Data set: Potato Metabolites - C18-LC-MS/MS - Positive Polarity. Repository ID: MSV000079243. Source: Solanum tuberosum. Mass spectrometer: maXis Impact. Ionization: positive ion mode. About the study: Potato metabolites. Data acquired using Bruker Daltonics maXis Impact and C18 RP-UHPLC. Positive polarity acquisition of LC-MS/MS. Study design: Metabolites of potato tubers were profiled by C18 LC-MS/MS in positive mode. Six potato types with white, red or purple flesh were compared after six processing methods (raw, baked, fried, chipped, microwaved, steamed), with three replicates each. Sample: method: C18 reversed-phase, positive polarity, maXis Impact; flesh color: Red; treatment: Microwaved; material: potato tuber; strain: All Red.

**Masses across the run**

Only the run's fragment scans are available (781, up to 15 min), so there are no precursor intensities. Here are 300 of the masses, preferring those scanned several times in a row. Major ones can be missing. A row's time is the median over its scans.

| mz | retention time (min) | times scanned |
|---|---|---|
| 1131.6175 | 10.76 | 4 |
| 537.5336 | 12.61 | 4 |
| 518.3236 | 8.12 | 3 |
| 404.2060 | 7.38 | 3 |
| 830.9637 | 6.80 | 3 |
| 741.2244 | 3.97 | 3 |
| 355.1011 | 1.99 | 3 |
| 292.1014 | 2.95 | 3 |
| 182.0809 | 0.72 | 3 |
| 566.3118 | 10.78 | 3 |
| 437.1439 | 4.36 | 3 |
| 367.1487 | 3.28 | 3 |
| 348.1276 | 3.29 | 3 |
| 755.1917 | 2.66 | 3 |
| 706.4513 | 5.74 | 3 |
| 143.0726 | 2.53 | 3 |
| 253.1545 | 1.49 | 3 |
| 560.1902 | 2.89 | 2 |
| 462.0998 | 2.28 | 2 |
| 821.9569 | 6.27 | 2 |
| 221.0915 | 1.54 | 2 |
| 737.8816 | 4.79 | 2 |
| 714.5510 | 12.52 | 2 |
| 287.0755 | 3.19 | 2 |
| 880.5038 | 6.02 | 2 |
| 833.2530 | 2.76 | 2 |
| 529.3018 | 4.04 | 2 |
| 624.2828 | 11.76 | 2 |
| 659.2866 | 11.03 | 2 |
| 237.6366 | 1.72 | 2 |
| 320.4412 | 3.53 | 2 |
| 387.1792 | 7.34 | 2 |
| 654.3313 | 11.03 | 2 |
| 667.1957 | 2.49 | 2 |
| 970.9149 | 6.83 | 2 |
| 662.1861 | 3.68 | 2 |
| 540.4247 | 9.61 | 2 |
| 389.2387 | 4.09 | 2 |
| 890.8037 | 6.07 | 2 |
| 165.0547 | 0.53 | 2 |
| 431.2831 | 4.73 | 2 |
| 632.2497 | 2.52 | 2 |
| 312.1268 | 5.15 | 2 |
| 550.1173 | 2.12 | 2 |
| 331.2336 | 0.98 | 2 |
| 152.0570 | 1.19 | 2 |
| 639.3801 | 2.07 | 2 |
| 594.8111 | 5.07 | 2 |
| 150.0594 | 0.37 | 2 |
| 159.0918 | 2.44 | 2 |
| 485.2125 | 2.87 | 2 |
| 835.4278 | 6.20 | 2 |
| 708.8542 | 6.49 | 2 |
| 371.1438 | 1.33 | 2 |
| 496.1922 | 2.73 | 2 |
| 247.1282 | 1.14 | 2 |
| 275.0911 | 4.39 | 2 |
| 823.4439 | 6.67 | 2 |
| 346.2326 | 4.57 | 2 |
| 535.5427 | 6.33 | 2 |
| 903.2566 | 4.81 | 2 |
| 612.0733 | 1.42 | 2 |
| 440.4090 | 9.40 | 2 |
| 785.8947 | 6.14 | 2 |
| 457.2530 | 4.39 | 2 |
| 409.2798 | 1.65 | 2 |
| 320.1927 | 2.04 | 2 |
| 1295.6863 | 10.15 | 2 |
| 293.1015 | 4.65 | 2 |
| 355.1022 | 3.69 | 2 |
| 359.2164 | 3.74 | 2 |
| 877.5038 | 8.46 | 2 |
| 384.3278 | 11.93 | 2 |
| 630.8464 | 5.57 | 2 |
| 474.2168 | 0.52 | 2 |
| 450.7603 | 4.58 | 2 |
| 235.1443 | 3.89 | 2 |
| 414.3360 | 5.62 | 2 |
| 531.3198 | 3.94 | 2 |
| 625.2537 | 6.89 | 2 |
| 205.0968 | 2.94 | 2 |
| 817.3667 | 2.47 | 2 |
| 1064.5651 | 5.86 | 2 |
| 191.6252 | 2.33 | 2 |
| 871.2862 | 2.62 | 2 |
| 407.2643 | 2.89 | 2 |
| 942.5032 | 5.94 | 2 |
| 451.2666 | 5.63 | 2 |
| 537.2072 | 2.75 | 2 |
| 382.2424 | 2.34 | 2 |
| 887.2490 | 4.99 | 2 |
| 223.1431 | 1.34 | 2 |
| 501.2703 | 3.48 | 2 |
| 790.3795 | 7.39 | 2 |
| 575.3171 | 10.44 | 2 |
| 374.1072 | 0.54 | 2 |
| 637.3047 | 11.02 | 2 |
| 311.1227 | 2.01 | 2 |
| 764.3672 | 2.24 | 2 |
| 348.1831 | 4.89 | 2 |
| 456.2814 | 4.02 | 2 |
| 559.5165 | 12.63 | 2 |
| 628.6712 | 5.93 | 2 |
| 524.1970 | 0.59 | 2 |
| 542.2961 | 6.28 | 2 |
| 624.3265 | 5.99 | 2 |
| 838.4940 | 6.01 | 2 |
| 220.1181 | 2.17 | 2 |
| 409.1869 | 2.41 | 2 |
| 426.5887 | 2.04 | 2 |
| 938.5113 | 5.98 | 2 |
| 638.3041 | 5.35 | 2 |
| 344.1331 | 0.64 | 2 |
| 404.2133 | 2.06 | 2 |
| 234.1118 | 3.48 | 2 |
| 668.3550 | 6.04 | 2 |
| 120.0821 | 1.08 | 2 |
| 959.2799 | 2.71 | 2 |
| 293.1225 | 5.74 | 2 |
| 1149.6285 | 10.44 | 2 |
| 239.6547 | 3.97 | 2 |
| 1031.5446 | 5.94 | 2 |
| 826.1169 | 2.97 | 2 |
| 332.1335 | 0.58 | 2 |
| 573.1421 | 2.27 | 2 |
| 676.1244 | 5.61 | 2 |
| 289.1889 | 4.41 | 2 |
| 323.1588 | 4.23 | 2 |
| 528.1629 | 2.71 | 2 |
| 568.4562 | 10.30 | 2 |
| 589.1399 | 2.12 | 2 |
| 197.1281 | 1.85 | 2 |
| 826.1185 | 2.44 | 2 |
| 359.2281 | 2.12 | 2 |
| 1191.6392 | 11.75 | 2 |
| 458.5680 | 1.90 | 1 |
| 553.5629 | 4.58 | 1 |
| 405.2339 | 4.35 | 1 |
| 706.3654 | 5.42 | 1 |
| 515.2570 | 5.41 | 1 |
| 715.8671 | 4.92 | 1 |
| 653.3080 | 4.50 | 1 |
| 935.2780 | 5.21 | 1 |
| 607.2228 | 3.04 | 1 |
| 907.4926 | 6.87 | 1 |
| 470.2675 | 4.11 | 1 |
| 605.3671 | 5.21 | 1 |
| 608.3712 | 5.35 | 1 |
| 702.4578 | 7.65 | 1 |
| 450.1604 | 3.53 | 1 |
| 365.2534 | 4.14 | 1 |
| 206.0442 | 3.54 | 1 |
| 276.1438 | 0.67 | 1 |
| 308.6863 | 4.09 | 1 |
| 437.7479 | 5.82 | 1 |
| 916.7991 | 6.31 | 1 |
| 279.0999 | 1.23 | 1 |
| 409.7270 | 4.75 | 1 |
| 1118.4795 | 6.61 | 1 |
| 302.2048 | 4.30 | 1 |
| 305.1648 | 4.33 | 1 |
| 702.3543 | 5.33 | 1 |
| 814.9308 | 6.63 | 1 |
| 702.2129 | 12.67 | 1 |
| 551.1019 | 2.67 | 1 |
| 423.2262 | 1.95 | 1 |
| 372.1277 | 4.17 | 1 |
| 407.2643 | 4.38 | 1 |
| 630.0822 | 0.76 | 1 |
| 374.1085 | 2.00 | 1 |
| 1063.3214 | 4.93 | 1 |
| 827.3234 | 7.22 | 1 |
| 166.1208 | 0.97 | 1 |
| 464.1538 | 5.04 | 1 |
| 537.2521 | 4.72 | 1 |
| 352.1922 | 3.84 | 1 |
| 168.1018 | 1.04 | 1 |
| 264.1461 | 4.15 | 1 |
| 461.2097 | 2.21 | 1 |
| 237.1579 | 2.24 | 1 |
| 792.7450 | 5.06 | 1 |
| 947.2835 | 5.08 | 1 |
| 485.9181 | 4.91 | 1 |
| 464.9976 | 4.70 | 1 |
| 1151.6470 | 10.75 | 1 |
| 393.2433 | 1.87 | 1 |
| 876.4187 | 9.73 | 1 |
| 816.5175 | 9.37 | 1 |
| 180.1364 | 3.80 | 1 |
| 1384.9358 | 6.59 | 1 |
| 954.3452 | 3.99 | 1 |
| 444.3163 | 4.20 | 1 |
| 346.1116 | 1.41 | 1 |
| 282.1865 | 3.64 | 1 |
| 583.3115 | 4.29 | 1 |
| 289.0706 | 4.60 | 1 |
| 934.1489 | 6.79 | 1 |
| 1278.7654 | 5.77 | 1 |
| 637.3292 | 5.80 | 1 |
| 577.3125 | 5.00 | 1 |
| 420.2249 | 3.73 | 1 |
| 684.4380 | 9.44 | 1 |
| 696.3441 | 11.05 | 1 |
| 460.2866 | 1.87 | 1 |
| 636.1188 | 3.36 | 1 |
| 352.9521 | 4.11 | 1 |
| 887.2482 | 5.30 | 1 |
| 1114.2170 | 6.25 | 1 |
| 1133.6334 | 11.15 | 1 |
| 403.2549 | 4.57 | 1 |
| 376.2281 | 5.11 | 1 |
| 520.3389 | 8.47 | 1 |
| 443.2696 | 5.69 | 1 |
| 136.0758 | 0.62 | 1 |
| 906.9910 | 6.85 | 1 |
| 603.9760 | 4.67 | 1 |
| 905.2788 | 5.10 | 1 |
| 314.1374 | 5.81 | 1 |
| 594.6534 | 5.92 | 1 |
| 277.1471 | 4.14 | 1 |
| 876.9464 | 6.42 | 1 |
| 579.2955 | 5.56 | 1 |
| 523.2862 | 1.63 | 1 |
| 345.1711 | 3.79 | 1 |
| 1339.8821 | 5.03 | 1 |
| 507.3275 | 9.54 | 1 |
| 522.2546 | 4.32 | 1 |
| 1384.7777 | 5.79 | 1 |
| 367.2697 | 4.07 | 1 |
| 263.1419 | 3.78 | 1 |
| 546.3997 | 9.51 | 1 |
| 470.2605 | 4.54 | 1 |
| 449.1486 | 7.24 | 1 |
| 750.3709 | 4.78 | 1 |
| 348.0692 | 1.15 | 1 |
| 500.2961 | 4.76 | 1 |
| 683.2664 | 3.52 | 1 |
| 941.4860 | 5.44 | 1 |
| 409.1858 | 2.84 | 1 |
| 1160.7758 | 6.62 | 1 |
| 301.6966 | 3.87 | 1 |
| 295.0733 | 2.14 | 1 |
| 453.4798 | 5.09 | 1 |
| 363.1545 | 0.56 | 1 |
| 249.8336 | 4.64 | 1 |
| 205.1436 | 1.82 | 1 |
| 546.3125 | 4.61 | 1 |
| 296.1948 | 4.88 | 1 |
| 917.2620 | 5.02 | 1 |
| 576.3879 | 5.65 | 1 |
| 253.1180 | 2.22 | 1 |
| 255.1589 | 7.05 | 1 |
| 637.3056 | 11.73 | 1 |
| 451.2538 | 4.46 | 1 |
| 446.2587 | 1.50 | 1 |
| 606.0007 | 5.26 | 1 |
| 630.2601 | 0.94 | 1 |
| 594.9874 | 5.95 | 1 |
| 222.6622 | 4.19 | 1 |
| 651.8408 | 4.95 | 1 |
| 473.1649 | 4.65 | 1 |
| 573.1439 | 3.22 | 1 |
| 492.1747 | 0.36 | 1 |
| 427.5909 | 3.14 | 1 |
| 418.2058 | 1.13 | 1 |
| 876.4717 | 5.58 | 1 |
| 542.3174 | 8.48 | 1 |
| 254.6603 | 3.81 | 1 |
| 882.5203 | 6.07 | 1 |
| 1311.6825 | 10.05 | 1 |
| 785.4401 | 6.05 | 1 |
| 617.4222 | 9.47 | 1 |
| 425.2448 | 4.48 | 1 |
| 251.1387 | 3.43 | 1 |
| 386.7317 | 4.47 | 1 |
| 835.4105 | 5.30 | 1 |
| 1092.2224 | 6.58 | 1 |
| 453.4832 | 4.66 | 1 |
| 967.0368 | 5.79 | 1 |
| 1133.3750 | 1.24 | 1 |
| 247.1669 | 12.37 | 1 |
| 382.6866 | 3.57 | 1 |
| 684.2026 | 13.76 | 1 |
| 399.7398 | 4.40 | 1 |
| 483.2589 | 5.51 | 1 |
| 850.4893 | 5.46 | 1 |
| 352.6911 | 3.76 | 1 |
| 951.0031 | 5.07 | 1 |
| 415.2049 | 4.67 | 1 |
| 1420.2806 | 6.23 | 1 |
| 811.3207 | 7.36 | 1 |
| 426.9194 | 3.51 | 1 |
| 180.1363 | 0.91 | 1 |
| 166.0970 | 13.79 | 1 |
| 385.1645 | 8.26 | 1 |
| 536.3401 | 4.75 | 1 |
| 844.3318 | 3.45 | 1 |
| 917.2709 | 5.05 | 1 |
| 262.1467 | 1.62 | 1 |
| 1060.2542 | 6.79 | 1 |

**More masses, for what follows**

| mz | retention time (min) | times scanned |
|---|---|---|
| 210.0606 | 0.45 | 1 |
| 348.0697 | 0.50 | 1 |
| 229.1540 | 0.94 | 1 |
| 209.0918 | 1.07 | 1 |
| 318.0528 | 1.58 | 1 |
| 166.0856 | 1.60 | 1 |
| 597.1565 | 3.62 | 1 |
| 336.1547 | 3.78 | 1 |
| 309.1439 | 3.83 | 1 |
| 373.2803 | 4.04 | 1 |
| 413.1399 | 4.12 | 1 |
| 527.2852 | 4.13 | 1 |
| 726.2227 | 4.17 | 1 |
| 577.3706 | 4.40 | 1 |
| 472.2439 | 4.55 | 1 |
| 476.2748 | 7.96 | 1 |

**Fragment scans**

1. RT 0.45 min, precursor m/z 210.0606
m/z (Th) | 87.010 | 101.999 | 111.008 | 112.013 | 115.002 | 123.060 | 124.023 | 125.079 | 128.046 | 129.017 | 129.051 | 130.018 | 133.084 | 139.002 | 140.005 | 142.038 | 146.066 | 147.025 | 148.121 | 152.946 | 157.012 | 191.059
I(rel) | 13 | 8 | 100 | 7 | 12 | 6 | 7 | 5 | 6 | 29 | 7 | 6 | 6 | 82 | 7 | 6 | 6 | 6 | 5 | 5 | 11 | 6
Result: Likely Citric acid, O=C(O)CC(O)(CC(=O)O)C(=O)O (C6H8O7, [M+NH4]+). A better scan would help confirm this.
Peak assignments:
m/z 111.008 C5H3O3+
m/z 115.002 C4H3O4+
m/z 129.017 C5H5O4+
Chance of each structure for C6H8O7 [M+NH4]+:
Citric acid, O=C(O)CC(O)(CC(=O)O)C(=O)O: 0.72
2-(dioxiran-3-ylmethyl)-2-hydroxybutanedioic acid, O=C(O)CC(O)(CC1OO1)C(=O)O: 0.04
2-[(3R)-3,5,5-trihydroxy-2-oxooxolan-3-yl]acetic acid, O=C(O)CC1(O)CC(O)(O)OC1=O: 0.03
2-(1-hydroperoxyethenyl)-2-hydroxybutanedioic acid, C=C(OO)C(O)(CC(=O)O)C(=O)O: 0.03
none of these: 0.18

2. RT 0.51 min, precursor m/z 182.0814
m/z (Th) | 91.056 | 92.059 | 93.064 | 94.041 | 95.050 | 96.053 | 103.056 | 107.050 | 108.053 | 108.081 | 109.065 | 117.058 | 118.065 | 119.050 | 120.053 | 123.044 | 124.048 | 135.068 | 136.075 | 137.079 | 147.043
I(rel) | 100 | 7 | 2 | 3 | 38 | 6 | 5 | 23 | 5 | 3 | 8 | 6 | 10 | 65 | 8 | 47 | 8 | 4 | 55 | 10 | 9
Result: [M+H]+ of Tyrosine (C9H11NO3); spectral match. NC(Cc1ccc(O)cc1)C(=O)O.
Peak assignments:
m/z 107.050 C7H7O+ hydroxybenzyl
m/z 108.081 C7H10N+ (loss of C2H2O3)
m/z 109.065 C7H9O+ (loss of C2H3NO2)
m/z 119.050 C8H7O+ (loss of CH5NO2)
m/z 123.044 C7H7O2+ (loss of C2H5NO)
m/z 136.075 C8H10NO+ tyrosine immonium

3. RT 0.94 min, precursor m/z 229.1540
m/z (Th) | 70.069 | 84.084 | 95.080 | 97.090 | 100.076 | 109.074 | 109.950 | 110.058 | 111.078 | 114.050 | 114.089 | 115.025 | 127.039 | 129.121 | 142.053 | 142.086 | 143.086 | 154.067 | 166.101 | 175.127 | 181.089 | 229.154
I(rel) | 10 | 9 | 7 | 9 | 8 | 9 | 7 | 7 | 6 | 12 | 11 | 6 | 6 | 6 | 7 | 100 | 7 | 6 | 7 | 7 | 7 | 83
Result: [M]+ of C11H21N2O3; best candidate, uncertain: Tmap, CC(C(=O)N1CCCC1C(=O)[O-])[N+](C)(C)C. A better scan would help confirm this.
Peak assignments:
m/z 100.076 C5H10NO+
m/z 127.039 C6H7O3+
m/z 142.086 C7H12NO2+ (loss of C4H9NO)
m/z 229.154 C11H21N2O3+ precursor
Chance of each structure for C11H20N2O3 [M]+:
Tmap, CC(C(=O)N1CCCC1C(=O)[O-])[N+](C)(C)C: 0.63
none of these: 0.37

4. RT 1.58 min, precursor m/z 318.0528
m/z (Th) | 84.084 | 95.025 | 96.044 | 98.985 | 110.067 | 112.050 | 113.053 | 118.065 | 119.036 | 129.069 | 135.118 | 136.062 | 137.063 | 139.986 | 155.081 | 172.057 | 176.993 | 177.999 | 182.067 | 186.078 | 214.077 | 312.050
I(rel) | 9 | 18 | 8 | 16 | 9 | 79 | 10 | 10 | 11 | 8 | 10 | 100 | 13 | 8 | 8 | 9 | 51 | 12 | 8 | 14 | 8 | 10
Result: [M+Na]+ of C12H13N3O4S; best candidate, uncertain: Acetyl-sulfamethoxazole, CC(=O)Nc1ccc(S(=O)(=O)Nc2cc(C)on2)cc1.
Peak assignments:
m/z 95.025 C4H3N2O+
m/z 96.044 C5H6NO+
m/z 112.050 C4H6N3O+
m/z 118.065 C8H8N+
m/z 119.036 C7H5NO+•
m/z 129.069 C10H9+
m/z 155.081 C7H11N2O2+
m/z 176.993 C2H6N2NaO4S+
m/z 186.078 C11H10N2O+•
Chance of each structure for C12H13N3O4S [M+Na]+:
Acetyl-sulfamethoxazole, CC(=O)Nc1ccc(S(=O)(=O)Nc2cc(C)on2)cc1: 0.56
none of these: 0.44

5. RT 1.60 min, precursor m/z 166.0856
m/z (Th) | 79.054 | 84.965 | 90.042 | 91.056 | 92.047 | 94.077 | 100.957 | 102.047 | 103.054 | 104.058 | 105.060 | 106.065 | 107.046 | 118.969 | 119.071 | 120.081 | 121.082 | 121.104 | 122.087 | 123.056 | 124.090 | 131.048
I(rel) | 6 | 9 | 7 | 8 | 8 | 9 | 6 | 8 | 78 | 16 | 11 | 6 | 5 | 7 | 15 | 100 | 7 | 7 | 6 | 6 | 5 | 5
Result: Likely Phenylalanine, NC(Cc1ccccc1)C(=O)O (C9H11NO2, [M+H]+). A better scan would help confirm this.
Peak assignments:
m/z 79.054 C6H7+ (loss of C3H5NO2)
m/z 103.054 C8H7+ (loss of CH5NO2)
m/z 106.065 C7H8N+ (loss of C2H4O2)
m/z 131.048 C9H7O+ (loss of H2O + NH3)
Chance of each structure for C9H11NO2 [M+H]+:
Phenylalanine, NC(Cc1ccccc1)C(=O)O: 0.74
2-amino-2-cyclohepta-2,4,6-trien-1-ylacetic acid, NC(C(=O)O)C1C=CC=CC=C1: 0.06
none of these: 0.20

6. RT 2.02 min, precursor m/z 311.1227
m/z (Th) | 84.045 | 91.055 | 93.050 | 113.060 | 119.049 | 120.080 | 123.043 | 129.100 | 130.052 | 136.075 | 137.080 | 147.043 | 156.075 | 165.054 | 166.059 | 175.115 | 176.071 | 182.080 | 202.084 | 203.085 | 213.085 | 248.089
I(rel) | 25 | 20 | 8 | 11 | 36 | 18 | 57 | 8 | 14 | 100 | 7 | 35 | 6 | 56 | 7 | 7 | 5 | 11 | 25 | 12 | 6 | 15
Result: Level 3: C14H18N2O6 | [M+H]+ | Glutamyltyrosine or isomer | c1(CC(N=C(O)CCC(N)C(=O)O)C(=O)O)ccc(O)cc1.
Peak assignments:
m/z 84.045 C4H6NO+
m/z 91.055 C7H7+
m/z 119.049 C8H7O+
m/z 123.043 C7H7O2+
m/z 130.052 C8H6N2+•
m/z 136.075 C8H10NO+
m/z 147.043 C9H7O2+
m/z 165.054 C9H9O3+
m/z 182.080 C9H12NO3+

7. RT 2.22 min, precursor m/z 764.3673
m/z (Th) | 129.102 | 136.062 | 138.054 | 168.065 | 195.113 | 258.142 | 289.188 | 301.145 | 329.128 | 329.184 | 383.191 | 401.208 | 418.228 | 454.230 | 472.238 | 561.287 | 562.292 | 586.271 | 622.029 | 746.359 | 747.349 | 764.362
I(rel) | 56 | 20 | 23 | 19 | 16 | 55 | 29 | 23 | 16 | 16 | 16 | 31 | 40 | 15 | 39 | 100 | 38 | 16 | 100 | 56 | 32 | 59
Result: Tentatively CC(=O)NC1C(O)OC(CO)C(O)C1OC(C)C(=O)NC(C)C(=O)NC(CCC(=O)NC(CCCCN)C(=O)NC(C)C(=O)NC(C)C(=O)O)C(=O)O or a related isomer (C31H53N7O15, [M+H]+).
Peak assignments:
m/z 136.062 C5H6N5+
m/z 168.065 C8H10NO3+
m/z 195.113 C10H15N2O2+
m/z 258.142 C6H20N5O6+
m/z 289.188 C12H25N4O4+
m/z 561.287 C23H41N6O10+
m/z 746.359 C31H52N7O14+ (loss of H2O)
m/z 764.362 C31H54N7O15+ precursor

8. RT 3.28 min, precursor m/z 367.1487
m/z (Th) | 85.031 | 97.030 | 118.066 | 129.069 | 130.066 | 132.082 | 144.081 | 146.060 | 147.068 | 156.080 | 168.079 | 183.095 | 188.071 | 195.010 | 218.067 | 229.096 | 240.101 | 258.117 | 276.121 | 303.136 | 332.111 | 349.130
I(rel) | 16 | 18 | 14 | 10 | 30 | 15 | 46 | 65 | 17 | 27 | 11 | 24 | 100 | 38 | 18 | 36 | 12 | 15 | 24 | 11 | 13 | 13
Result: Tentative: 1-beta-D-Glucopyranosyl-L-tryptophan (C17H22N2O7, [M+H]+), NC(Cc1cn(C2OC(CO)C(O)C(O)C2O)c2ccccc12)C(=O)O, or a close isomer.
Peak assignments:
m/z 129.069 C10H9+
m/z 130.066 C9H8N+
m/z 132.082 C9H10N+
m/z 144.081 C10H10N+
m/z 146.060 C9H8NO+
m/z 156.080 C11H10N+
m/z 168.079 C9H12O3+•
m/z 188.071 C11H10NO2+
m/z 218.067 C8H12NO6+
m/z 229.096 C13H13N2O2+
m/z 240.101 C15H14NO2+
m/z 276.121 C15H18NO4+ (loss of C2H5NO3)
m/z 332.111 C17H18NO6+ (loss of H2O + NH3)

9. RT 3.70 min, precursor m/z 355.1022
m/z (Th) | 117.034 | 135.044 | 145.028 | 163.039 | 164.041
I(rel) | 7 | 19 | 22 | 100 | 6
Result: Neutral formula C16H18O9 ([M+H]+); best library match Chlorogenic Acid, SMILES O=C(C=Cc1ccc(O)c(O)c1)OC1CC(O)(C(=O)O)CC(O)C1O. Ambiguous: Cryptochlorogenic acid (O=C(C=Cc1ccc(O)c(O)c1)OC1C(O)CC(O)(C(=O)O)CC1O) fits too.
Peak assignments:
m/z 117.034 C8H5O+
m/z 135.044 C8H7O2+
m/z 145.028 C9H5O2+
m/z 163.039 C9H7O3+

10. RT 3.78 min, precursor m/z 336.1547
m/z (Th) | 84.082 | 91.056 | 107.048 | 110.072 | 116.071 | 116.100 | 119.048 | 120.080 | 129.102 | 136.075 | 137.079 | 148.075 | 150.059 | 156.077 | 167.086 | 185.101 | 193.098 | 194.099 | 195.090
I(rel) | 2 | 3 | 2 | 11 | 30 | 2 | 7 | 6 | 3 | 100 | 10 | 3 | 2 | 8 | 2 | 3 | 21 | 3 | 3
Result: Tentatively Gly-Tyr-Pro, NCC(=O)NC(Cc1ccc(O)cc1)C(=O)N1CCCC1C(=O)O or a related isomer (C16H21N3O5, [M+H]+). Likely class: Carboxylic acids and derivatives.
Peak assignments:
m/z 110.072 C5H8N3+
m/z 116.071 C5H10NO2+
m/z 119.048 C8H7O+
m/z 136.075 C8H10NO+
m/z 156.077 C6H10N3O2+
m/z 193.098 C10H13N2O2+
Chance of each structure for C16H21N3O5 [M+H]+:
Gly-Tyr-Pro, NCC(=O)NC(Cc1ccc(O)cc1)C(=O)N1CCCC1C(=O)O: 0.43
Tyr-Gly-Pro, NC(Cc1ccc(O)cc1)C(=O)NCC(=O)N1CCCC1C(=O)O: 0.05
none of these: 0.52

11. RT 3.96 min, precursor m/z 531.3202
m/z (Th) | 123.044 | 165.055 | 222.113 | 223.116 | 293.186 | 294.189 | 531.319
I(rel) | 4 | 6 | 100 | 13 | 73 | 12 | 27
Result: Likely Kukoamine A, O=C(CCc1ccc(O)c(O)c1)NCCCNCCCCNCCCNC(=O)CCc1ccc(O)c(O)c1 (C28H42N4O6, [M+H]+).
Peak assignments:
m/z 165.055 C9H9O3+
m/z 222.113 C12H16NO3+
m/z 293.186 C16H25N2O3+
m/z 531.319 C28H43N4O6+ precursor
Chance of each structure for C28H42N4O6 [M+H]+:
Kukoamine A, O=C(CCc1ccc(O)c(O)c1)NCCCNCCCCNCCCNC(=O)CCc1ccc(O)c(O)c1: 0.80
Kukoamine B, NCCCN(CCCCNCCCNC(=O)CCc1ccc(O)c(O)c1)C(=O)CCc1ccc(O)c(O)c1: 0.14
none of these: 0.06

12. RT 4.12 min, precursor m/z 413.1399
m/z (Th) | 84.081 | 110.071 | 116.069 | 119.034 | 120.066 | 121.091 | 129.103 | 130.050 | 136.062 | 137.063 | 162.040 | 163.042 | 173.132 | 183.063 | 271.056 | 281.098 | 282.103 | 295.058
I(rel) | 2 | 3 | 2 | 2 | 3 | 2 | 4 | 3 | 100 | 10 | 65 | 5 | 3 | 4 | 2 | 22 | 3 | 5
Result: [M+H]+ of C15H20N6O8. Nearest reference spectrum N6-Threonylcarbamoyladenosine, CC(O)C(NC(=O)Nc1ncnc2c1ncn2C1OC(CO)C(O)C1O)C(=O)O; the fit is partial, so an isomer is as likely.
Peak assignments:
m/z 119.034 C4H7O4+
m/z 136.062 C5H6N5+

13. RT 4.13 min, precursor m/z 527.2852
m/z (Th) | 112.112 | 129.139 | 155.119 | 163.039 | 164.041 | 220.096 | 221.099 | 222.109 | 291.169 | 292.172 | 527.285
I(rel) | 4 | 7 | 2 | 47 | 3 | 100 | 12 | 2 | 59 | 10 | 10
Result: [M+H]+ of C28H38N4O6; best candidate, uncertain: O=C(C=Cc1ccc(O)c(O)c1)NCCCNCCCCNCCCNC(=O)C=Cc1ccc(O)c(O)c1.
Peak assignments:
m/z 129.139 C7H17N2+
m/z 163.039 C9H7O3+
m/z 220.096 C12H14NO3+
m/z 291.169 C16H23N2O3+
m/z 527.285 C28H39N4O6+ precursor
Chance of each structure for C28H38N4O6 [M+H]+:
O=C(C=Cc1ccc(O)c(O)c1)NCCCNCCCCNCCCNC(=O)C=Cc1ccc(O)c(O)c1: 0.64
NCCCNCCCCN(CCCNC(=O)C=Cc1ccc(O)c(O)c1)C(=O)C=Cc1ccc(O)c(O)c1: 0.04
NCCCN(CCCCN(CCCN)C(=O)C=Cc1ccc(O)c(O)c1)C(=O)C=Cc1ccc(O)c(O)c1: 0.04
none of these: 0.28

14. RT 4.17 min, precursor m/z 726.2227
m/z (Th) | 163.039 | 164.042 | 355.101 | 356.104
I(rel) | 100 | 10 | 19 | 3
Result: Tentatively Chlorogenic Acid, O=C(C=Cc1ccc(O)c(O)c1)OC1CC(O)(C(=O)O)CC(O)C1O or a related isomer (C16H18O9, [2M+NH4]+). This ion alone may not settle the call.
Peak assignments:
m/z 163.039 C9H7O3+
m/z 355.101 C16H19O9+

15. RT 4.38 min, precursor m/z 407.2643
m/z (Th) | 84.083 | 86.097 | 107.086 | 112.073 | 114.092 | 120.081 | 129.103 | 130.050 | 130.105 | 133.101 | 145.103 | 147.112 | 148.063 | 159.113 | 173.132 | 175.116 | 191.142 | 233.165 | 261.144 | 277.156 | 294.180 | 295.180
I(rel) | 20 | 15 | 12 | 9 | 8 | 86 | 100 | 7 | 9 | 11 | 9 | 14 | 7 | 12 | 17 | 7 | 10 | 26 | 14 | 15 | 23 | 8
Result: Tentatively isoleucylphenylalanyllysine, CCC(C)C(N)C(=O)NC(Cc1ccccc1)C(=O)NC(CCCCN)C(=O)O or a related isomer (C21H34N4O4, [M+H]+).
Peak assignments:
m/z 86.097 C5H12N+
m/z 107.086 C8H11+
m/z 114.092 C6H12NO+
m/z 130.050 C5H8NO3+
m/z 133.101 C10H13+
m/z 147.112 C6H15N2O2+
m/z 159.113 C7H15N2O2+
m/z 173.132 C13H17+
m/z 191.142 C13H19O+
m/z 233.165 C14H21N2O+
m/z 277.156 C15H21N2O3+
m/z 294.180 C15H24N3O3+

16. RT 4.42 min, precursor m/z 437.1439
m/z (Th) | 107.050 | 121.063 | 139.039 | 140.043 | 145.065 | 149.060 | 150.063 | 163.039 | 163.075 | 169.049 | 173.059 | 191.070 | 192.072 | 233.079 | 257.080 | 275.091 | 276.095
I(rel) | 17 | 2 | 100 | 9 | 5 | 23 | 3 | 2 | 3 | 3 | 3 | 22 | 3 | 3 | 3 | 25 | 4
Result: Level 2: C21H24O10 | [M+H]+ | OCC1OC(Oc2cc(O)c3c(c2)OC(c2ccc(O)cc2)C(O)C3)C(O)C(O)C1O Isomers are not excluded.
Peak assignments:
m/z 107.050 C7H7O+
m/z 139.039 C7H7O3+
m/z 145.065 C10H9O+
m/z 149.060 C9H9O2+
m/z 163.039 C9H7O3+
m/z 163.075 C10H11O2+
m/z 169.049 C8H9O4+
m/z 173.059 C11H9O2+
m/z 191.070 C11H11O3+
m/z 233.079 C13H13O4+
m/z 257.080 C15H13O4+
m/z 275.091 C15H15O5+

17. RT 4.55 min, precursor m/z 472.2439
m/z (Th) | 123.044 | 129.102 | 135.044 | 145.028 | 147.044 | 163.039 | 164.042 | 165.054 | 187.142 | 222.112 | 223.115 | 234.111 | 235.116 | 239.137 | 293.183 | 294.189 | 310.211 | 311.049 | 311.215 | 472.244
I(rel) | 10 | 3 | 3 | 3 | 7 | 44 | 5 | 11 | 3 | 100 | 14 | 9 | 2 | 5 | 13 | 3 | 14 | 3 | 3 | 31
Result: [M+H]+ of C25H33N3O6; best candidate, uncertain: O=C(C=Cc1ccc(O)c(O)c1)NCCCCNCCCNC(=O)CCc1ccc(O)c(O)c1. Likely class: Phenols.
Peak assignments:
m/z 123.044 C7H7O2+
m/z 147.044 C9H7O2+
m/z 163.039 C9H7O3+
m/z 165.054 C9H9O3+
m/z 222.112 C12H16NO3+
m/z 234.111 C13H16NO3+
m/z 239.137 C12H19N2O3+
m/z 310.211 C16H28N3O3+
m/z 472.244 C25H34N3O6+ precursor
Chance of each structure for C25H33N3O6 [M+H]+:
O=C(C=Cc1ccc(O)c(O)c1)NCCCCNCCCNC(=O)CCc1ccc(O)c(O)c1: 0.61
none of these: 0.39

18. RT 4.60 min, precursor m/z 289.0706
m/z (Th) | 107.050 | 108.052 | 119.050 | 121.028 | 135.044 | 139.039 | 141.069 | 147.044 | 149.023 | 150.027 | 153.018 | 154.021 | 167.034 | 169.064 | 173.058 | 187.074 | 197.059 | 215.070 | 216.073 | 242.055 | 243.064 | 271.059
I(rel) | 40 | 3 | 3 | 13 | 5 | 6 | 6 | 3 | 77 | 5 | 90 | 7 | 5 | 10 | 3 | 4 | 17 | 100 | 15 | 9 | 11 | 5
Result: [M+H]+, C15H12O6, OC1C(=O)c2c(O)cc(O)cc2OC1c1ccc(O)cc1, Dihydrokaempferol [level 2] Alternative with the same formula: O=C1C(O)c2c(O)cc(O)cc2OC1c1ccc(O)cc1.
Peak assignments:
m/z 107.050 C7H7O+
m/z 119.050 C8H7O+
m/z 121.028 C7H5O2+
m/z 135.044 C8H7O2+
m/z 139.039 C7H7O3+
m/z 147.044 C9H7O2+
m/z 149.023 C8H5O3+
m/z 153.018 C7H5O4+
m/z 167.034 C8H7O4+
m/z 169.064 C12H9O+
m/z 197.059 C13H9O2+ (loss of C2H4O4)
m/z 215.070 C13H11O3+ (loss of C2H2O3)
m/z 243.064 C14H11O4+ (loss of CH2O2)
m/z 271.059 C15H11O5+ (loss of H2O)

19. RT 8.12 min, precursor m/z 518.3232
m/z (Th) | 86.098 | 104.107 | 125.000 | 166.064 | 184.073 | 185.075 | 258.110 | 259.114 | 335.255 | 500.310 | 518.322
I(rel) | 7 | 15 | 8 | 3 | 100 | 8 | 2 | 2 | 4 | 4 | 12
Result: LPC 18:3, C26H48NO7P, [M+H]+; lysophosphatidylcholine by its class-specific fragments.
Peak assignments:
m/z 104.107 C5H14NO+
m/z 125.000 C2H6O4P+
m/z 184.073 C5H15NO4P+
m/z 518.322 C26H49NO7P+ precursor

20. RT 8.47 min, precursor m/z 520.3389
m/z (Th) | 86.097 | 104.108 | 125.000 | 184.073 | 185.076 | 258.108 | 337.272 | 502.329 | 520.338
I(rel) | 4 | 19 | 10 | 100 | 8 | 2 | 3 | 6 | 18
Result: Fragments are those of a lysophosphatidylcholine. Mass fits LPC 18:2, C26H50NO7P, as [M+H]+.
Peak assignments:
m/z 104.108 C5H14NO+
m/z 125.000 C2H6O4P+
m/z 184.073 C5H15NO4P+
m/z 502.329 C26H49NO6P+ (loss of H2O)
m/z 520.338 C26H51NO7P+ precursor

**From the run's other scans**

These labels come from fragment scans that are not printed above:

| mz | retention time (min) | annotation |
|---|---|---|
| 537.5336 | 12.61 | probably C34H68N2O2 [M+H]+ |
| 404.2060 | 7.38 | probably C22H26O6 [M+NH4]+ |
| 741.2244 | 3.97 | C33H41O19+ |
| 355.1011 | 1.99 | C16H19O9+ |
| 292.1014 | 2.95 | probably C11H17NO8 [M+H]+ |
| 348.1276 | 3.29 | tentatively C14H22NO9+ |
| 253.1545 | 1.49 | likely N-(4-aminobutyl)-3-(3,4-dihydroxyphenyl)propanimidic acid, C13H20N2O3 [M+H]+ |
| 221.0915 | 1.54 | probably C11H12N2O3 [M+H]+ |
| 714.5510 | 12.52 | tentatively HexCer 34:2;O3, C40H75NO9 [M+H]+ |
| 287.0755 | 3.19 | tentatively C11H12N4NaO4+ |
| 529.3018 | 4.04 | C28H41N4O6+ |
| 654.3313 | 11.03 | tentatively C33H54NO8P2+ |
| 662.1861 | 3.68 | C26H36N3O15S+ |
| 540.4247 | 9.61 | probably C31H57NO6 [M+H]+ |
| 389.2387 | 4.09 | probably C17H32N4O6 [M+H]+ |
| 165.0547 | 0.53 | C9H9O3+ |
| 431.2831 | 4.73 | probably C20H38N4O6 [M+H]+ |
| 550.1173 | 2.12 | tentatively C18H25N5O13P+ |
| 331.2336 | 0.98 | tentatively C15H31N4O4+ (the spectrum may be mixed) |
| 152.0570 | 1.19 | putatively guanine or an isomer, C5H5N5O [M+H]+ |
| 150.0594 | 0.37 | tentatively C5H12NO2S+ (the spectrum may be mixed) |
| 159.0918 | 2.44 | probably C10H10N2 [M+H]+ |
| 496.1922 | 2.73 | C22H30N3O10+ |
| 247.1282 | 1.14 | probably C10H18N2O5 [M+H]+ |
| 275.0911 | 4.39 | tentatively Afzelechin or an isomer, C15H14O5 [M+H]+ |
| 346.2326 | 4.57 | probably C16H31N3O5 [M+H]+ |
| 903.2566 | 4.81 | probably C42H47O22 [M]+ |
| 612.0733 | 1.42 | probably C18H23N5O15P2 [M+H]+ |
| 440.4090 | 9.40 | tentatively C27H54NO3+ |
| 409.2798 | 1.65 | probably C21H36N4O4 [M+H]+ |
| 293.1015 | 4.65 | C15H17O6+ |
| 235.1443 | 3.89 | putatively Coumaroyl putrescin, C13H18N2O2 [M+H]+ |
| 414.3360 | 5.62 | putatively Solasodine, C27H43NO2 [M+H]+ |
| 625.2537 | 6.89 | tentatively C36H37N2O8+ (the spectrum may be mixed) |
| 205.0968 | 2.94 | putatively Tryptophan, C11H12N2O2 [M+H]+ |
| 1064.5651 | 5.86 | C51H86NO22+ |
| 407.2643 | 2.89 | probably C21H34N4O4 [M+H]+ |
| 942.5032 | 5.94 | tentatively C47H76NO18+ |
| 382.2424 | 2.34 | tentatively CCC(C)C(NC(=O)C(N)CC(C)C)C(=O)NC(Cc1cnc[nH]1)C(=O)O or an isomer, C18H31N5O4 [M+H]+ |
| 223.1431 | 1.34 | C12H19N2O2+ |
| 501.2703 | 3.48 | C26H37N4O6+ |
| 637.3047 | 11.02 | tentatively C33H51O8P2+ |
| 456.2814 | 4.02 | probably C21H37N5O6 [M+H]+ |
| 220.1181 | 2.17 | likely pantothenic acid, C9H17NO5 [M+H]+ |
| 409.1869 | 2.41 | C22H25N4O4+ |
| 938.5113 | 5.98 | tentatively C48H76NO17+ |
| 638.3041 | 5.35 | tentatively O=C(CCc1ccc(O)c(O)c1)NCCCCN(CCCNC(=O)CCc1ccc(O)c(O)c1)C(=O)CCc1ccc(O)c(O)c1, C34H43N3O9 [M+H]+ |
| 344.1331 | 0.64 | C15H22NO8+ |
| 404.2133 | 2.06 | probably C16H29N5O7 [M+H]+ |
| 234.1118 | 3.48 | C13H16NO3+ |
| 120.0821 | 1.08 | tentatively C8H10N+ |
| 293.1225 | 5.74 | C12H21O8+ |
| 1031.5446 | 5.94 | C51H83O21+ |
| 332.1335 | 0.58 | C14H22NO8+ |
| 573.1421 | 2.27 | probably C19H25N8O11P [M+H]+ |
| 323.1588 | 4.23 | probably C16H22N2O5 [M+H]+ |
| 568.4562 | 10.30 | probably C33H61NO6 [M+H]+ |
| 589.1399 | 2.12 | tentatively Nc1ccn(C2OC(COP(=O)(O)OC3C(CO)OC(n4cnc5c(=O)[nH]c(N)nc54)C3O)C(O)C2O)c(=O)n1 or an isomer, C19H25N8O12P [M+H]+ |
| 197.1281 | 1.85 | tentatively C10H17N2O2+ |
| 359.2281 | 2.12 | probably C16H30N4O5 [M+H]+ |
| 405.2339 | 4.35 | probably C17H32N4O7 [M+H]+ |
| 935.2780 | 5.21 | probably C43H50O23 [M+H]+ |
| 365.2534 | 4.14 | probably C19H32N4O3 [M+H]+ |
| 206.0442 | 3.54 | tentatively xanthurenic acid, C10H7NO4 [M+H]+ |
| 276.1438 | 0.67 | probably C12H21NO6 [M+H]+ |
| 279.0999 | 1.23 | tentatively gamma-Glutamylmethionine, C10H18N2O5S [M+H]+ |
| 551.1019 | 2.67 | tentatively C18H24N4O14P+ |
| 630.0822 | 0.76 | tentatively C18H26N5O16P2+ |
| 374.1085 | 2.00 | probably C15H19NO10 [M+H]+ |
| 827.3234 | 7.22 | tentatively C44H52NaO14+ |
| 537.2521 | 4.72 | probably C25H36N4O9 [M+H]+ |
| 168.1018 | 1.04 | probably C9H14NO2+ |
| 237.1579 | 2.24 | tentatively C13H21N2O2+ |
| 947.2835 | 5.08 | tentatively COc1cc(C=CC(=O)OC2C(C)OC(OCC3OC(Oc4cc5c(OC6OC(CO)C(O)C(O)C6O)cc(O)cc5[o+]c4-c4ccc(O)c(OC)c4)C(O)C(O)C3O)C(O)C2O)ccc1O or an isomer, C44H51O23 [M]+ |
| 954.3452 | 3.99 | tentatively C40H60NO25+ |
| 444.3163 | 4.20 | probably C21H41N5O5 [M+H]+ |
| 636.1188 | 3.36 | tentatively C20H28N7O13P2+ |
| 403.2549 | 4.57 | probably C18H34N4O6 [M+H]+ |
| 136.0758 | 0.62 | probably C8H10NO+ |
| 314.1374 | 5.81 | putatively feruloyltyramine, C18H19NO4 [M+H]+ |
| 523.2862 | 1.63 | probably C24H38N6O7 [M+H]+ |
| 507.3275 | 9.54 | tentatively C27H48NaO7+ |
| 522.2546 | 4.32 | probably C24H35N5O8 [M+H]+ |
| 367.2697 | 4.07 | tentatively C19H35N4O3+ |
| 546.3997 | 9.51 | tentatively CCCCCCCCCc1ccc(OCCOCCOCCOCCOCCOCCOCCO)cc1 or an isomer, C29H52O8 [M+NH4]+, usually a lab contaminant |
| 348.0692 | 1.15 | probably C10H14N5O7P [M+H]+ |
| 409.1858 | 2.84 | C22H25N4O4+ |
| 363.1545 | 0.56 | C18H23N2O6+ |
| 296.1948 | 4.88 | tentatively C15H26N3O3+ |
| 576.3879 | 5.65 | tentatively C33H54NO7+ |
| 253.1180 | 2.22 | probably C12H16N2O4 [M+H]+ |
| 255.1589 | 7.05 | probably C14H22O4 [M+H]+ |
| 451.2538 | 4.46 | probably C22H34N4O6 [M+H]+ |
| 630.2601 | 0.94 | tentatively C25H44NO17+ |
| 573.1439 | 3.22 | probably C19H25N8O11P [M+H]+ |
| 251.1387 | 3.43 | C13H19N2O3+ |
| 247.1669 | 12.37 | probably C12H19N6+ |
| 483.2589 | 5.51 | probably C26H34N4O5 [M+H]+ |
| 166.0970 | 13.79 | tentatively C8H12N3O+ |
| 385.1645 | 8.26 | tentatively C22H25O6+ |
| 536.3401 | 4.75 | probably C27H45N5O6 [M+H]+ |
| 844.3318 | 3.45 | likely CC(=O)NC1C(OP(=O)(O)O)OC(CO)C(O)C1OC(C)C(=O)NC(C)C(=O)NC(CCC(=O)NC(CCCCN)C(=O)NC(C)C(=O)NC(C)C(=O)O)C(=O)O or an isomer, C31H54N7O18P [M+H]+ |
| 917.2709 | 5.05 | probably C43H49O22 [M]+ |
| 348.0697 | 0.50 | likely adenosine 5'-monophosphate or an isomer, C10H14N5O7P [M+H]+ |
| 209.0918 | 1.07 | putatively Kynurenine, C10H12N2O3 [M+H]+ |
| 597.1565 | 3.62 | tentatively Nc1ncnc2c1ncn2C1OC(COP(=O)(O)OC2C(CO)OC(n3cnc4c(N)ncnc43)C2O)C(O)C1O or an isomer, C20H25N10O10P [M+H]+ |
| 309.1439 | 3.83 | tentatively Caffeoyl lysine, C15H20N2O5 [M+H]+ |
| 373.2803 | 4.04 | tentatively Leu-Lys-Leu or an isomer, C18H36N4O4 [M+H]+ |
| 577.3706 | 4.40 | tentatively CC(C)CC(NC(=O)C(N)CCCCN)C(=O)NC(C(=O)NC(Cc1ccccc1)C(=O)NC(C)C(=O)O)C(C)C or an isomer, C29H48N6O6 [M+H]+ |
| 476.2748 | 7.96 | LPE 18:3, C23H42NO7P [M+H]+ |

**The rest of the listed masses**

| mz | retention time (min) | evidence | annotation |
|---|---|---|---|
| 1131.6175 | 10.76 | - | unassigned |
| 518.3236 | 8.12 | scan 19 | LPC 18:3, C26H48NO7P [M+H]+ |
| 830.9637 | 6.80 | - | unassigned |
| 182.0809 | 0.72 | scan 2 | putatively Tyrosine, C9H11NO3 [M+H]+ |
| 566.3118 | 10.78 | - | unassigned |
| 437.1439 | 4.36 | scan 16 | putatively OCC1OC(Oc2cc(O)c3c(c2)OC(c2ccc(O)cc2)C(O)C3)C(O)C(O)C1O or an isomer, C21H24O10 [M+H]+ |
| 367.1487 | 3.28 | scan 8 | tentatively 1-beta-D-Glucopyranosyl-L-tryptophan or an isomer, C17H22N2O7 [M+H]+ |
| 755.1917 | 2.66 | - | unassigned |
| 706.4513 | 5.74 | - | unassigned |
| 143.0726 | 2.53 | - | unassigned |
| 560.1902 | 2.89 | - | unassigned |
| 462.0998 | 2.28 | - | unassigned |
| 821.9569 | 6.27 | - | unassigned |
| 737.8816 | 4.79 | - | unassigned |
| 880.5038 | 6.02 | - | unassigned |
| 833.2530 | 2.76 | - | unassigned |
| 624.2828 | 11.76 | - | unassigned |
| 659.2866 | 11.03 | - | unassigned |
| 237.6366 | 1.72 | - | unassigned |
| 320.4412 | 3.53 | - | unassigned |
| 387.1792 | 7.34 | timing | probably [M+H]+ of the molecule that gives 404.2060 (C22H26O6) |
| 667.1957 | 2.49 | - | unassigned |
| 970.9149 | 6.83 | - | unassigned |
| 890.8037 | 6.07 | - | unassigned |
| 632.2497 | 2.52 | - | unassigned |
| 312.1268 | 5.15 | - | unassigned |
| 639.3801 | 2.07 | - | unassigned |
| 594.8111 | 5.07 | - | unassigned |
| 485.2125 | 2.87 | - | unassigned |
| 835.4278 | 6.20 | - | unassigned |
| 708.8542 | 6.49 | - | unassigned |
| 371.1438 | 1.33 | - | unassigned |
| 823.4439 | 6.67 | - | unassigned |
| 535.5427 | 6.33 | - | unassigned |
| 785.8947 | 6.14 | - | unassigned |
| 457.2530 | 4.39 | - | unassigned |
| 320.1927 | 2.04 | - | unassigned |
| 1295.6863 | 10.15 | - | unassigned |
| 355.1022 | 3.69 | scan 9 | putatively Chlorogenic Acid or an isomer, C16H18O9 [M+H]+ |
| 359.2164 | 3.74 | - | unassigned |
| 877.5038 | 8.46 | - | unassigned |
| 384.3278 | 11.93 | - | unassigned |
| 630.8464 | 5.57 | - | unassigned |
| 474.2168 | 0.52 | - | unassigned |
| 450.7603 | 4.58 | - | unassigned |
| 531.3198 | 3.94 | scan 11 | likely Kukoamine A, C28H42N4O6 [M+H]+ |
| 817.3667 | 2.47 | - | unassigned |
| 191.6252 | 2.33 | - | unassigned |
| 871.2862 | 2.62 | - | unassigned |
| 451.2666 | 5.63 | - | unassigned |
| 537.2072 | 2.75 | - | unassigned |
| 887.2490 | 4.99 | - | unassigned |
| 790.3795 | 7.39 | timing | probably [2M+NH4]+ of the molecule that gives 404.2060 (C22H26O6) |
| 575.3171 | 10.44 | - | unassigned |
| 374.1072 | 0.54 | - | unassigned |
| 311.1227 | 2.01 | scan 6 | tentatively Glutamyltyrosine or an isomer, C14H18N2O6 [M+H]+ |
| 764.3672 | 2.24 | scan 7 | tentatively CC(=O)NC1C(O)OC(CO)C(O)C1OC(C)C(=O)NC(C)C(=O)NC(CCC(=O)NC(CCCCN)C(=O)NC(C)C(=O)NC(C)C(=O)O)C(=O)O or an isomer, C31H53N7O15 [M+H]+ |
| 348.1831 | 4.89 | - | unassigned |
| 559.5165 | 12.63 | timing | probably [M+Na]+ of the molecule that gives 537.5336 (C34H68N2O2) |
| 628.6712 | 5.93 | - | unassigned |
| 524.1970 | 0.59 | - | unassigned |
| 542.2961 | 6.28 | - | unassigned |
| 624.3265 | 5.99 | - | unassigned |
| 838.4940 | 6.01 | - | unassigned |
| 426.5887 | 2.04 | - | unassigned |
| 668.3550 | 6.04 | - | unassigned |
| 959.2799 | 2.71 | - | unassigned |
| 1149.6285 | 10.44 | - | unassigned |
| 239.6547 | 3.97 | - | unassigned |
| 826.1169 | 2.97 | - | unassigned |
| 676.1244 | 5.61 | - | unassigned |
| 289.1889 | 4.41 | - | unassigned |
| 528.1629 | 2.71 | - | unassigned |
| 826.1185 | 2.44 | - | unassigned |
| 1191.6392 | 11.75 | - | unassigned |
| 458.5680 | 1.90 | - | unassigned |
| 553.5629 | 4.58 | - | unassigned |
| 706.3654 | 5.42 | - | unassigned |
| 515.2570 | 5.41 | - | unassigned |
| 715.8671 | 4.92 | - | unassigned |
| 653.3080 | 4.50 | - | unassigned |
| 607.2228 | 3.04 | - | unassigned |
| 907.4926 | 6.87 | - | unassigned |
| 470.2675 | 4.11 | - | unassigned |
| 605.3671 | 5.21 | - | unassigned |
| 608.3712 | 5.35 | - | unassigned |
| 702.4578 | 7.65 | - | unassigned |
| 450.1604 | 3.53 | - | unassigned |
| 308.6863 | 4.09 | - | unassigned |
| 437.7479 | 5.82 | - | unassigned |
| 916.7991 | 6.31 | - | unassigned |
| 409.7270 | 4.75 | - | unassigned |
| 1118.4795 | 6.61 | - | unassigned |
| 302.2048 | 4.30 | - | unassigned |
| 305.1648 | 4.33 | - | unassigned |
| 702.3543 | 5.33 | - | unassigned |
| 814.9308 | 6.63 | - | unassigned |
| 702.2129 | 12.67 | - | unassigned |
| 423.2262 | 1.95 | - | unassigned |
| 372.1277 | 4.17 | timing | probably [M+NH4]+ of the molecule that gives 726.2227 (tentatively Chlorogenic Acid or an isomer) |
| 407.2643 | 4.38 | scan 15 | tentatively isoleucylphenylalanyllysine or an isomer, C21H34N4O4 [M+H]+ |
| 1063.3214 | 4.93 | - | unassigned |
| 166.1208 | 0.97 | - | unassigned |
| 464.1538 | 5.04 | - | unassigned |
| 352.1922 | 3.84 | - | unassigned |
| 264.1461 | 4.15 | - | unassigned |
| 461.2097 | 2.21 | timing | probably [2M+Na]+ of the molecule that gives 220.1181 (likely pantothenic acid) |
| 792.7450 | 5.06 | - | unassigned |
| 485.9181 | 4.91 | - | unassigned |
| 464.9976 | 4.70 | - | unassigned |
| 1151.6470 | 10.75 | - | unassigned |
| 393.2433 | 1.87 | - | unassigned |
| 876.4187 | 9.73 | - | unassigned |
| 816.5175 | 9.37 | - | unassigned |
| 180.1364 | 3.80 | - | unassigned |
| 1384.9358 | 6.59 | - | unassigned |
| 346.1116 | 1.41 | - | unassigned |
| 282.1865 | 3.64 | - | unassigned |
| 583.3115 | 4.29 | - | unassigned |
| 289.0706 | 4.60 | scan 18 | putatively Dihydrokaempferol or an isomer, C15H12O6 [M+H]+ |
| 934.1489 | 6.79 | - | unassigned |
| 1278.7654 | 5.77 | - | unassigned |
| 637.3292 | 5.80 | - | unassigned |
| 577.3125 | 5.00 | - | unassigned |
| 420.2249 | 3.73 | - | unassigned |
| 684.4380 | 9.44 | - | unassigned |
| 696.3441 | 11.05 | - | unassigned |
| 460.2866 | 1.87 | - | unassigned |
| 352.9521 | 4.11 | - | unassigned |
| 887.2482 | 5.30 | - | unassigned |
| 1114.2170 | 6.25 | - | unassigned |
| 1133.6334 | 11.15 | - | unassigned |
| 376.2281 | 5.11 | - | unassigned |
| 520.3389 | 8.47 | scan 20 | LPC 18:2, C26H50NO7P [M+H]+ |
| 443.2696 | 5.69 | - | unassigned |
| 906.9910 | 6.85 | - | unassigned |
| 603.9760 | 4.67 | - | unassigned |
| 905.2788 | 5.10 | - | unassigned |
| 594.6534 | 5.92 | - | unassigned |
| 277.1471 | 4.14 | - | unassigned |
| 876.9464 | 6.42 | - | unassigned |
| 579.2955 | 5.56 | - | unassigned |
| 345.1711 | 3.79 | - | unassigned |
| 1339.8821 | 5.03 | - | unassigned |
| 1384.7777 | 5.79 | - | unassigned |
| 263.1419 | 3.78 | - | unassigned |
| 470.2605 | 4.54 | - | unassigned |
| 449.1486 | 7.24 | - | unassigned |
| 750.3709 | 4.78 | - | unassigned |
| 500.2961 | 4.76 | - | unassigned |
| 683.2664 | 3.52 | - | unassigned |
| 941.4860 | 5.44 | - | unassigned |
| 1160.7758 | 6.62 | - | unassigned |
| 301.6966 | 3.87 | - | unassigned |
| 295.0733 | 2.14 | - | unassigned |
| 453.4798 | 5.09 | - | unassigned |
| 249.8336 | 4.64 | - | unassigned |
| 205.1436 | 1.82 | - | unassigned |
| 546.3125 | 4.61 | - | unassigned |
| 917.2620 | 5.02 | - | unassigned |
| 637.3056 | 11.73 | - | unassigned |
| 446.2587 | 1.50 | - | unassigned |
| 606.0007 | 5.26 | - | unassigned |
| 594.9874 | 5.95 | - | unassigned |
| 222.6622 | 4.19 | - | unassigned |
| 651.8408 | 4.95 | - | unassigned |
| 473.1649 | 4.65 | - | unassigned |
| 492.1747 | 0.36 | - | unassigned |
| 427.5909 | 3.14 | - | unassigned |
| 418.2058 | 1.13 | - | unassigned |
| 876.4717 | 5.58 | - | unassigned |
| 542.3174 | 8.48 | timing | probably [M+Na]+ of the molecule that gives 520.3389 (LPC 18:2) |
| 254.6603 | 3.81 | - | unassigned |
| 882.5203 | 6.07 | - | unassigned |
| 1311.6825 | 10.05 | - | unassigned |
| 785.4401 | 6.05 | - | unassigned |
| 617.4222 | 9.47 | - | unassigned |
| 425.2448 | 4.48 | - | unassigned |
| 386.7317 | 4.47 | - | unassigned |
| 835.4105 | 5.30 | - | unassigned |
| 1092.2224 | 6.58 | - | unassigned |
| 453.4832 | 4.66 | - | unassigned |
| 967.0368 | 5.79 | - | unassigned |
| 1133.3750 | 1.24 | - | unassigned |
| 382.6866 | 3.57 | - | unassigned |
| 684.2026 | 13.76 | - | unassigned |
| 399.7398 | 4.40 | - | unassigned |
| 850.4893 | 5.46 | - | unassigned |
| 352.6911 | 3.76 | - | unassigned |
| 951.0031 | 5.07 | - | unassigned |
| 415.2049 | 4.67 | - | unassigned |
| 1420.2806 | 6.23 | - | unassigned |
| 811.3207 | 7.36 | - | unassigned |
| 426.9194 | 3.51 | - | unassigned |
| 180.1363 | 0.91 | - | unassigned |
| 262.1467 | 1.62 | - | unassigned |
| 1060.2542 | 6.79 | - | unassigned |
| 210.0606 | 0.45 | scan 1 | likely Citric acid, C6H8O7 [M+NH4]+ |
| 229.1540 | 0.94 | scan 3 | tentatively Tmap, C11H21N2O3 [M]+ |
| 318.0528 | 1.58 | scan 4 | tentatively Acetyl-sulfamethoxazole, C12H13N3O4S [M+Na]+ |
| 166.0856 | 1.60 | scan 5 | likely Phenylalanine, C9H11NO2 [M+H]+ |
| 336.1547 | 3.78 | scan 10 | tentatively Gly-Tyr-Pro or an isomer, C16H21N3O5 [M+H]+ |
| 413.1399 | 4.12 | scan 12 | tentatively N6-Threonylcarbamoyladenosine or an isomer, C15H20N6O8 [M+H]+ |
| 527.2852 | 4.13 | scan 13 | tentatively O=C(C=Cc1ccc(O)c(O)c1)NCCCNCCCCNCCCNC(=O)C=Cc1ccc(O)c(O)c1, C28H38N4O6 [M+H]+ |
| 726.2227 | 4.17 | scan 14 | tentatively Chlorogenic Acid or an isomer, C16H18O9 [2M+NH4]+ |
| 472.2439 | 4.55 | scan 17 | tentatively O=C(C=Cc1ccc(O)c(O)c1)NCCCCNCCCNC(=O)CCc1ccc(O)c(O)c1, C25H33N3O6 [M+H]+ |

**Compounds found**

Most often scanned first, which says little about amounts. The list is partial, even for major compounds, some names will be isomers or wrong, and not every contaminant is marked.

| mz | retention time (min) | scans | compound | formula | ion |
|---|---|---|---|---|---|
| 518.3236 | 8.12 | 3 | LPC 18:3 | C26H48NO7P | [M+H]+ |
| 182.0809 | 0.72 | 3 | putatively Tyrosine | C9H11NO3 | [M+H]+ |
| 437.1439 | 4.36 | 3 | putatively OCC1OC(Oc2cc(O)c3c(c2)OC(c2ccc(O)cc2)C(O)C3)C(O)C(O)C1O or an isomer | C21H24O10 | [M+H]+ |
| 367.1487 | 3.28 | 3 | tentatively 1-beta-D-Glucopyranosyl-L-tryptophan or an isomer | C17H22N2O7 | [M+H]+ |
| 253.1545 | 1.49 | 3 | likely N-(4-aminobutyl)-3-(3,4-dihydroxyphenyl)propanimidic acid | C13H20N2O3 | [M+H]+ |
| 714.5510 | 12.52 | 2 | tentatively HexCer 34:2;O3 | C40H75NO9 | [M+H]+ |
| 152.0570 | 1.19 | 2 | putatively guanine or an isomer | C5H5N5O | [M+H]+ |
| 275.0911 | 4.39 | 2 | tentatively Afzelechin or an isomer | C15H14O5 | [M+H]+ |
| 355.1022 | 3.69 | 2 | putatively Chlorogenic Acid or an isomer | C16H18O9 | [M+H]+ |
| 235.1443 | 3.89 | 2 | putatively Coumaroyl putrescin | C13H18N2O2 | [M+H]+ |
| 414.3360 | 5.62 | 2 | putatively Solasodine | C27H43NO2 | [M+H]+ |
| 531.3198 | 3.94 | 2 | likely Kukoamine A | C28H42N4O6 | [M+H]+ |
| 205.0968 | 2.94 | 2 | putatively Tryptophan | C11H12N2O2 | [M+H]+ |
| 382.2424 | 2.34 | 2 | tentatively CCC(C)C(NC(=O)C(N)CC(C)C)C(=O)NC(Cc1cnc[nH]1)C(=O)O or an isomer | C18H31N5O4 | [M+H]+ |
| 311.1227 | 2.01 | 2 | tentatively Glutamyltyrosine or an isomer | C14H18N2O6 | [M+H]+ |
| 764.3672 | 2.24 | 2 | tentatively CC(=O)NC1C(O)OC(CO)C(O)C1OC(C)C(=O)NC(C)C(=O)NC(CCC(=O)NC(CCCCN)C(=O)NC(C)C(=O)NC(C)C(=O)O)C(=O)O or an isomer | C31H53N7O15 | [M+H]+ |
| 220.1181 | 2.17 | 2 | likely pantothenic acid | C9H17NO5 | [M+H]+ |
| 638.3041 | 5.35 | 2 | tentatively O=C(CCc1ccc(O)c(O)c1)NCCCCN(CCCNC(=O)CCc1ccc(O)c(O)c1)C(=O)CCc1ccc(O)c(O)c1 | C34H43N3O9 | [M+H]+ |
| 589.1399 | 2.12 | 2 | tentatively Nc1ccn(C2OC(COP(=O)(O)OC3C(CO)OC(n4cnc5c(=O)[nH]c(N)nc54)C3O)C(O)C2O)c(=O)n1 or an isomer | C19H25N8O12P | [M+H]+ |
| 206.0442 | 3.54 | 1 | tentatively xanthurenic acid | C10H7NO4 | [M+H]+ |
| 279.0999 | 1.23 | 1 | tentatively gamma-Glutamylmethionine | C10H18N2O5S | [M+H]+ |
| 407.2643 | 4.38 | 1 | tentatively isoleucylphenylalanyllysine or an isomer | C21H34N4O4 | [M+H]+ |
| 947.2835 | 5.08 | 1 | tentatively COc1cc(C=CC(=O)OC2C(C)OC(OCC3OC(Oc4cc5c(OC6OC(CO)C(O)C(O)C6O)cc(O)cc5[o+]c4-c4ccc(O)c(OC)c4)C(O)C(O)C3O)C(O)C2O)ccc1O or an isomer | C44H51O23 | [M]+ |
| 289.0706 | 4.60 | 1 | putatively Dihydrokaempferol or an isomer | C15H12O6 | [M+H]+ |
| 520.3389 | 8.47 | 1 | LPC 18:2 | C26H50NO7P | [M+H]+ |
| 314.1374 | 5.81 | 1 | putatively feruloyltyramine | C18H19NO4 | [M+H]+ |
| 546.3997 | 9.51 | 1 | tentatively CCCCCCCCCc1ccc(OCCOCCOCCOCCOCCOCCOCCO)cc1 or an isomer, usually a lab contaminant | C29H52O8 | [M+NH4]+ |
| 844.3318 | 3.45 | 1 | likely CC(=O)NC1C(OP(=O)(O)O)OC(CO)C(O)C1OC(C)C(=O)NC(C)C(=O)NC(CCC(=O)NC(CCCCN)C(=O)NC(C)C(=O)NC(C)C(=O)O)C(=O)O or an isomer | C31H54N7O18P | [M+H]+ |
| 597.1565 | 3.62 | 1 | tentatively Nc1ncnc2c1ncn2C1OC(COP(=O)(O)OC2C(CO)OC(n3cnc4c(N)ncnc43)C2O)C(O)C1O or an isomer | C20H25N10O10P | [M+H]+ |
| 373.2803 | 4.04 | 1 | tentatively Leu-Lys-Leu or an isomer | C18H36N4O4 | [M+H]+ |
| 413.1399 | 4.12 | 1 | tentatively N6-Threonylcarbamoyladenosine or an isomer | C15H20N6O8 | [M+H]+ |
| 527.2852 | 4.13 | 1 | tentatively O=C(C=Cc1ccc(O)c(O)c1)NCCCNCCCCNCCCNC(=O)C=Cc1ccc(O)c(O)c1 | C28H38N4O6 | [M+H]+ |
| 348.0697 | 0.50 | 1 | likely adenosine 5'-monophosphate or an isomer | C10H14N5O7P | [M+H]+ |
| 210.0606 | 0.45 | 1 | likely Citric acid | C6H8O7 | [M+NH4]+ |
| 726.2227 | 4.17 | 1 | tentatively Chlorogenic Acid or an isomer | C16H18O9 | [2M+NH4]+ |
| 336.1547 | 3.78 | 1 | tentatively Gly-Tyr-Pro or an isomer | C16H21N3O5 | [M+H]+ |
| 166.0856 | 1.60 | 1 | likely Phenylalanine | C9H11NO2 | [M+H]+ |
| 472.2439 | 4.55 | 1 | tentatively O=C(C=Cc1ccc(O)c(O)c1)NCCCCNCCCNC(=O)CCc1ccc(O)c(O)c1 | C25H33N3O6 | [M+H]+ |
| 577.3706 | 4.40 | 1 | tentatively CC(C)CC(NC(=O)C(N)CCCCN)C(=O)NC(C(=O)NC(Cc1ccccc1)C(=O)NC(C)C(=O)O)C(C)C or an isomer | C29H48N6O6 | [M+H]+ |
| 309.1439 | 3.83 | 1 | tentatively Caffeoyl lysine | C15H20N2O5 | [M+H]+ |
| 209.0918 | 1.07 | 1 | putatively Kynurenine | C10H12N2O3 | [M+H]+ |
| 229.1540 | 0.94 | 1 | tentatively Tmap | C11H21N2O3 | [M]+ |
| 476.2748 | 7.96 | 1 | LPE 18:3 | C23H42NO7P | [M+H]+ |
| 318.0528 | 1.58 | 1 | tentatively Acetyl-sulfamethoxazole | C12H13N3O4S | [M+Na]+ |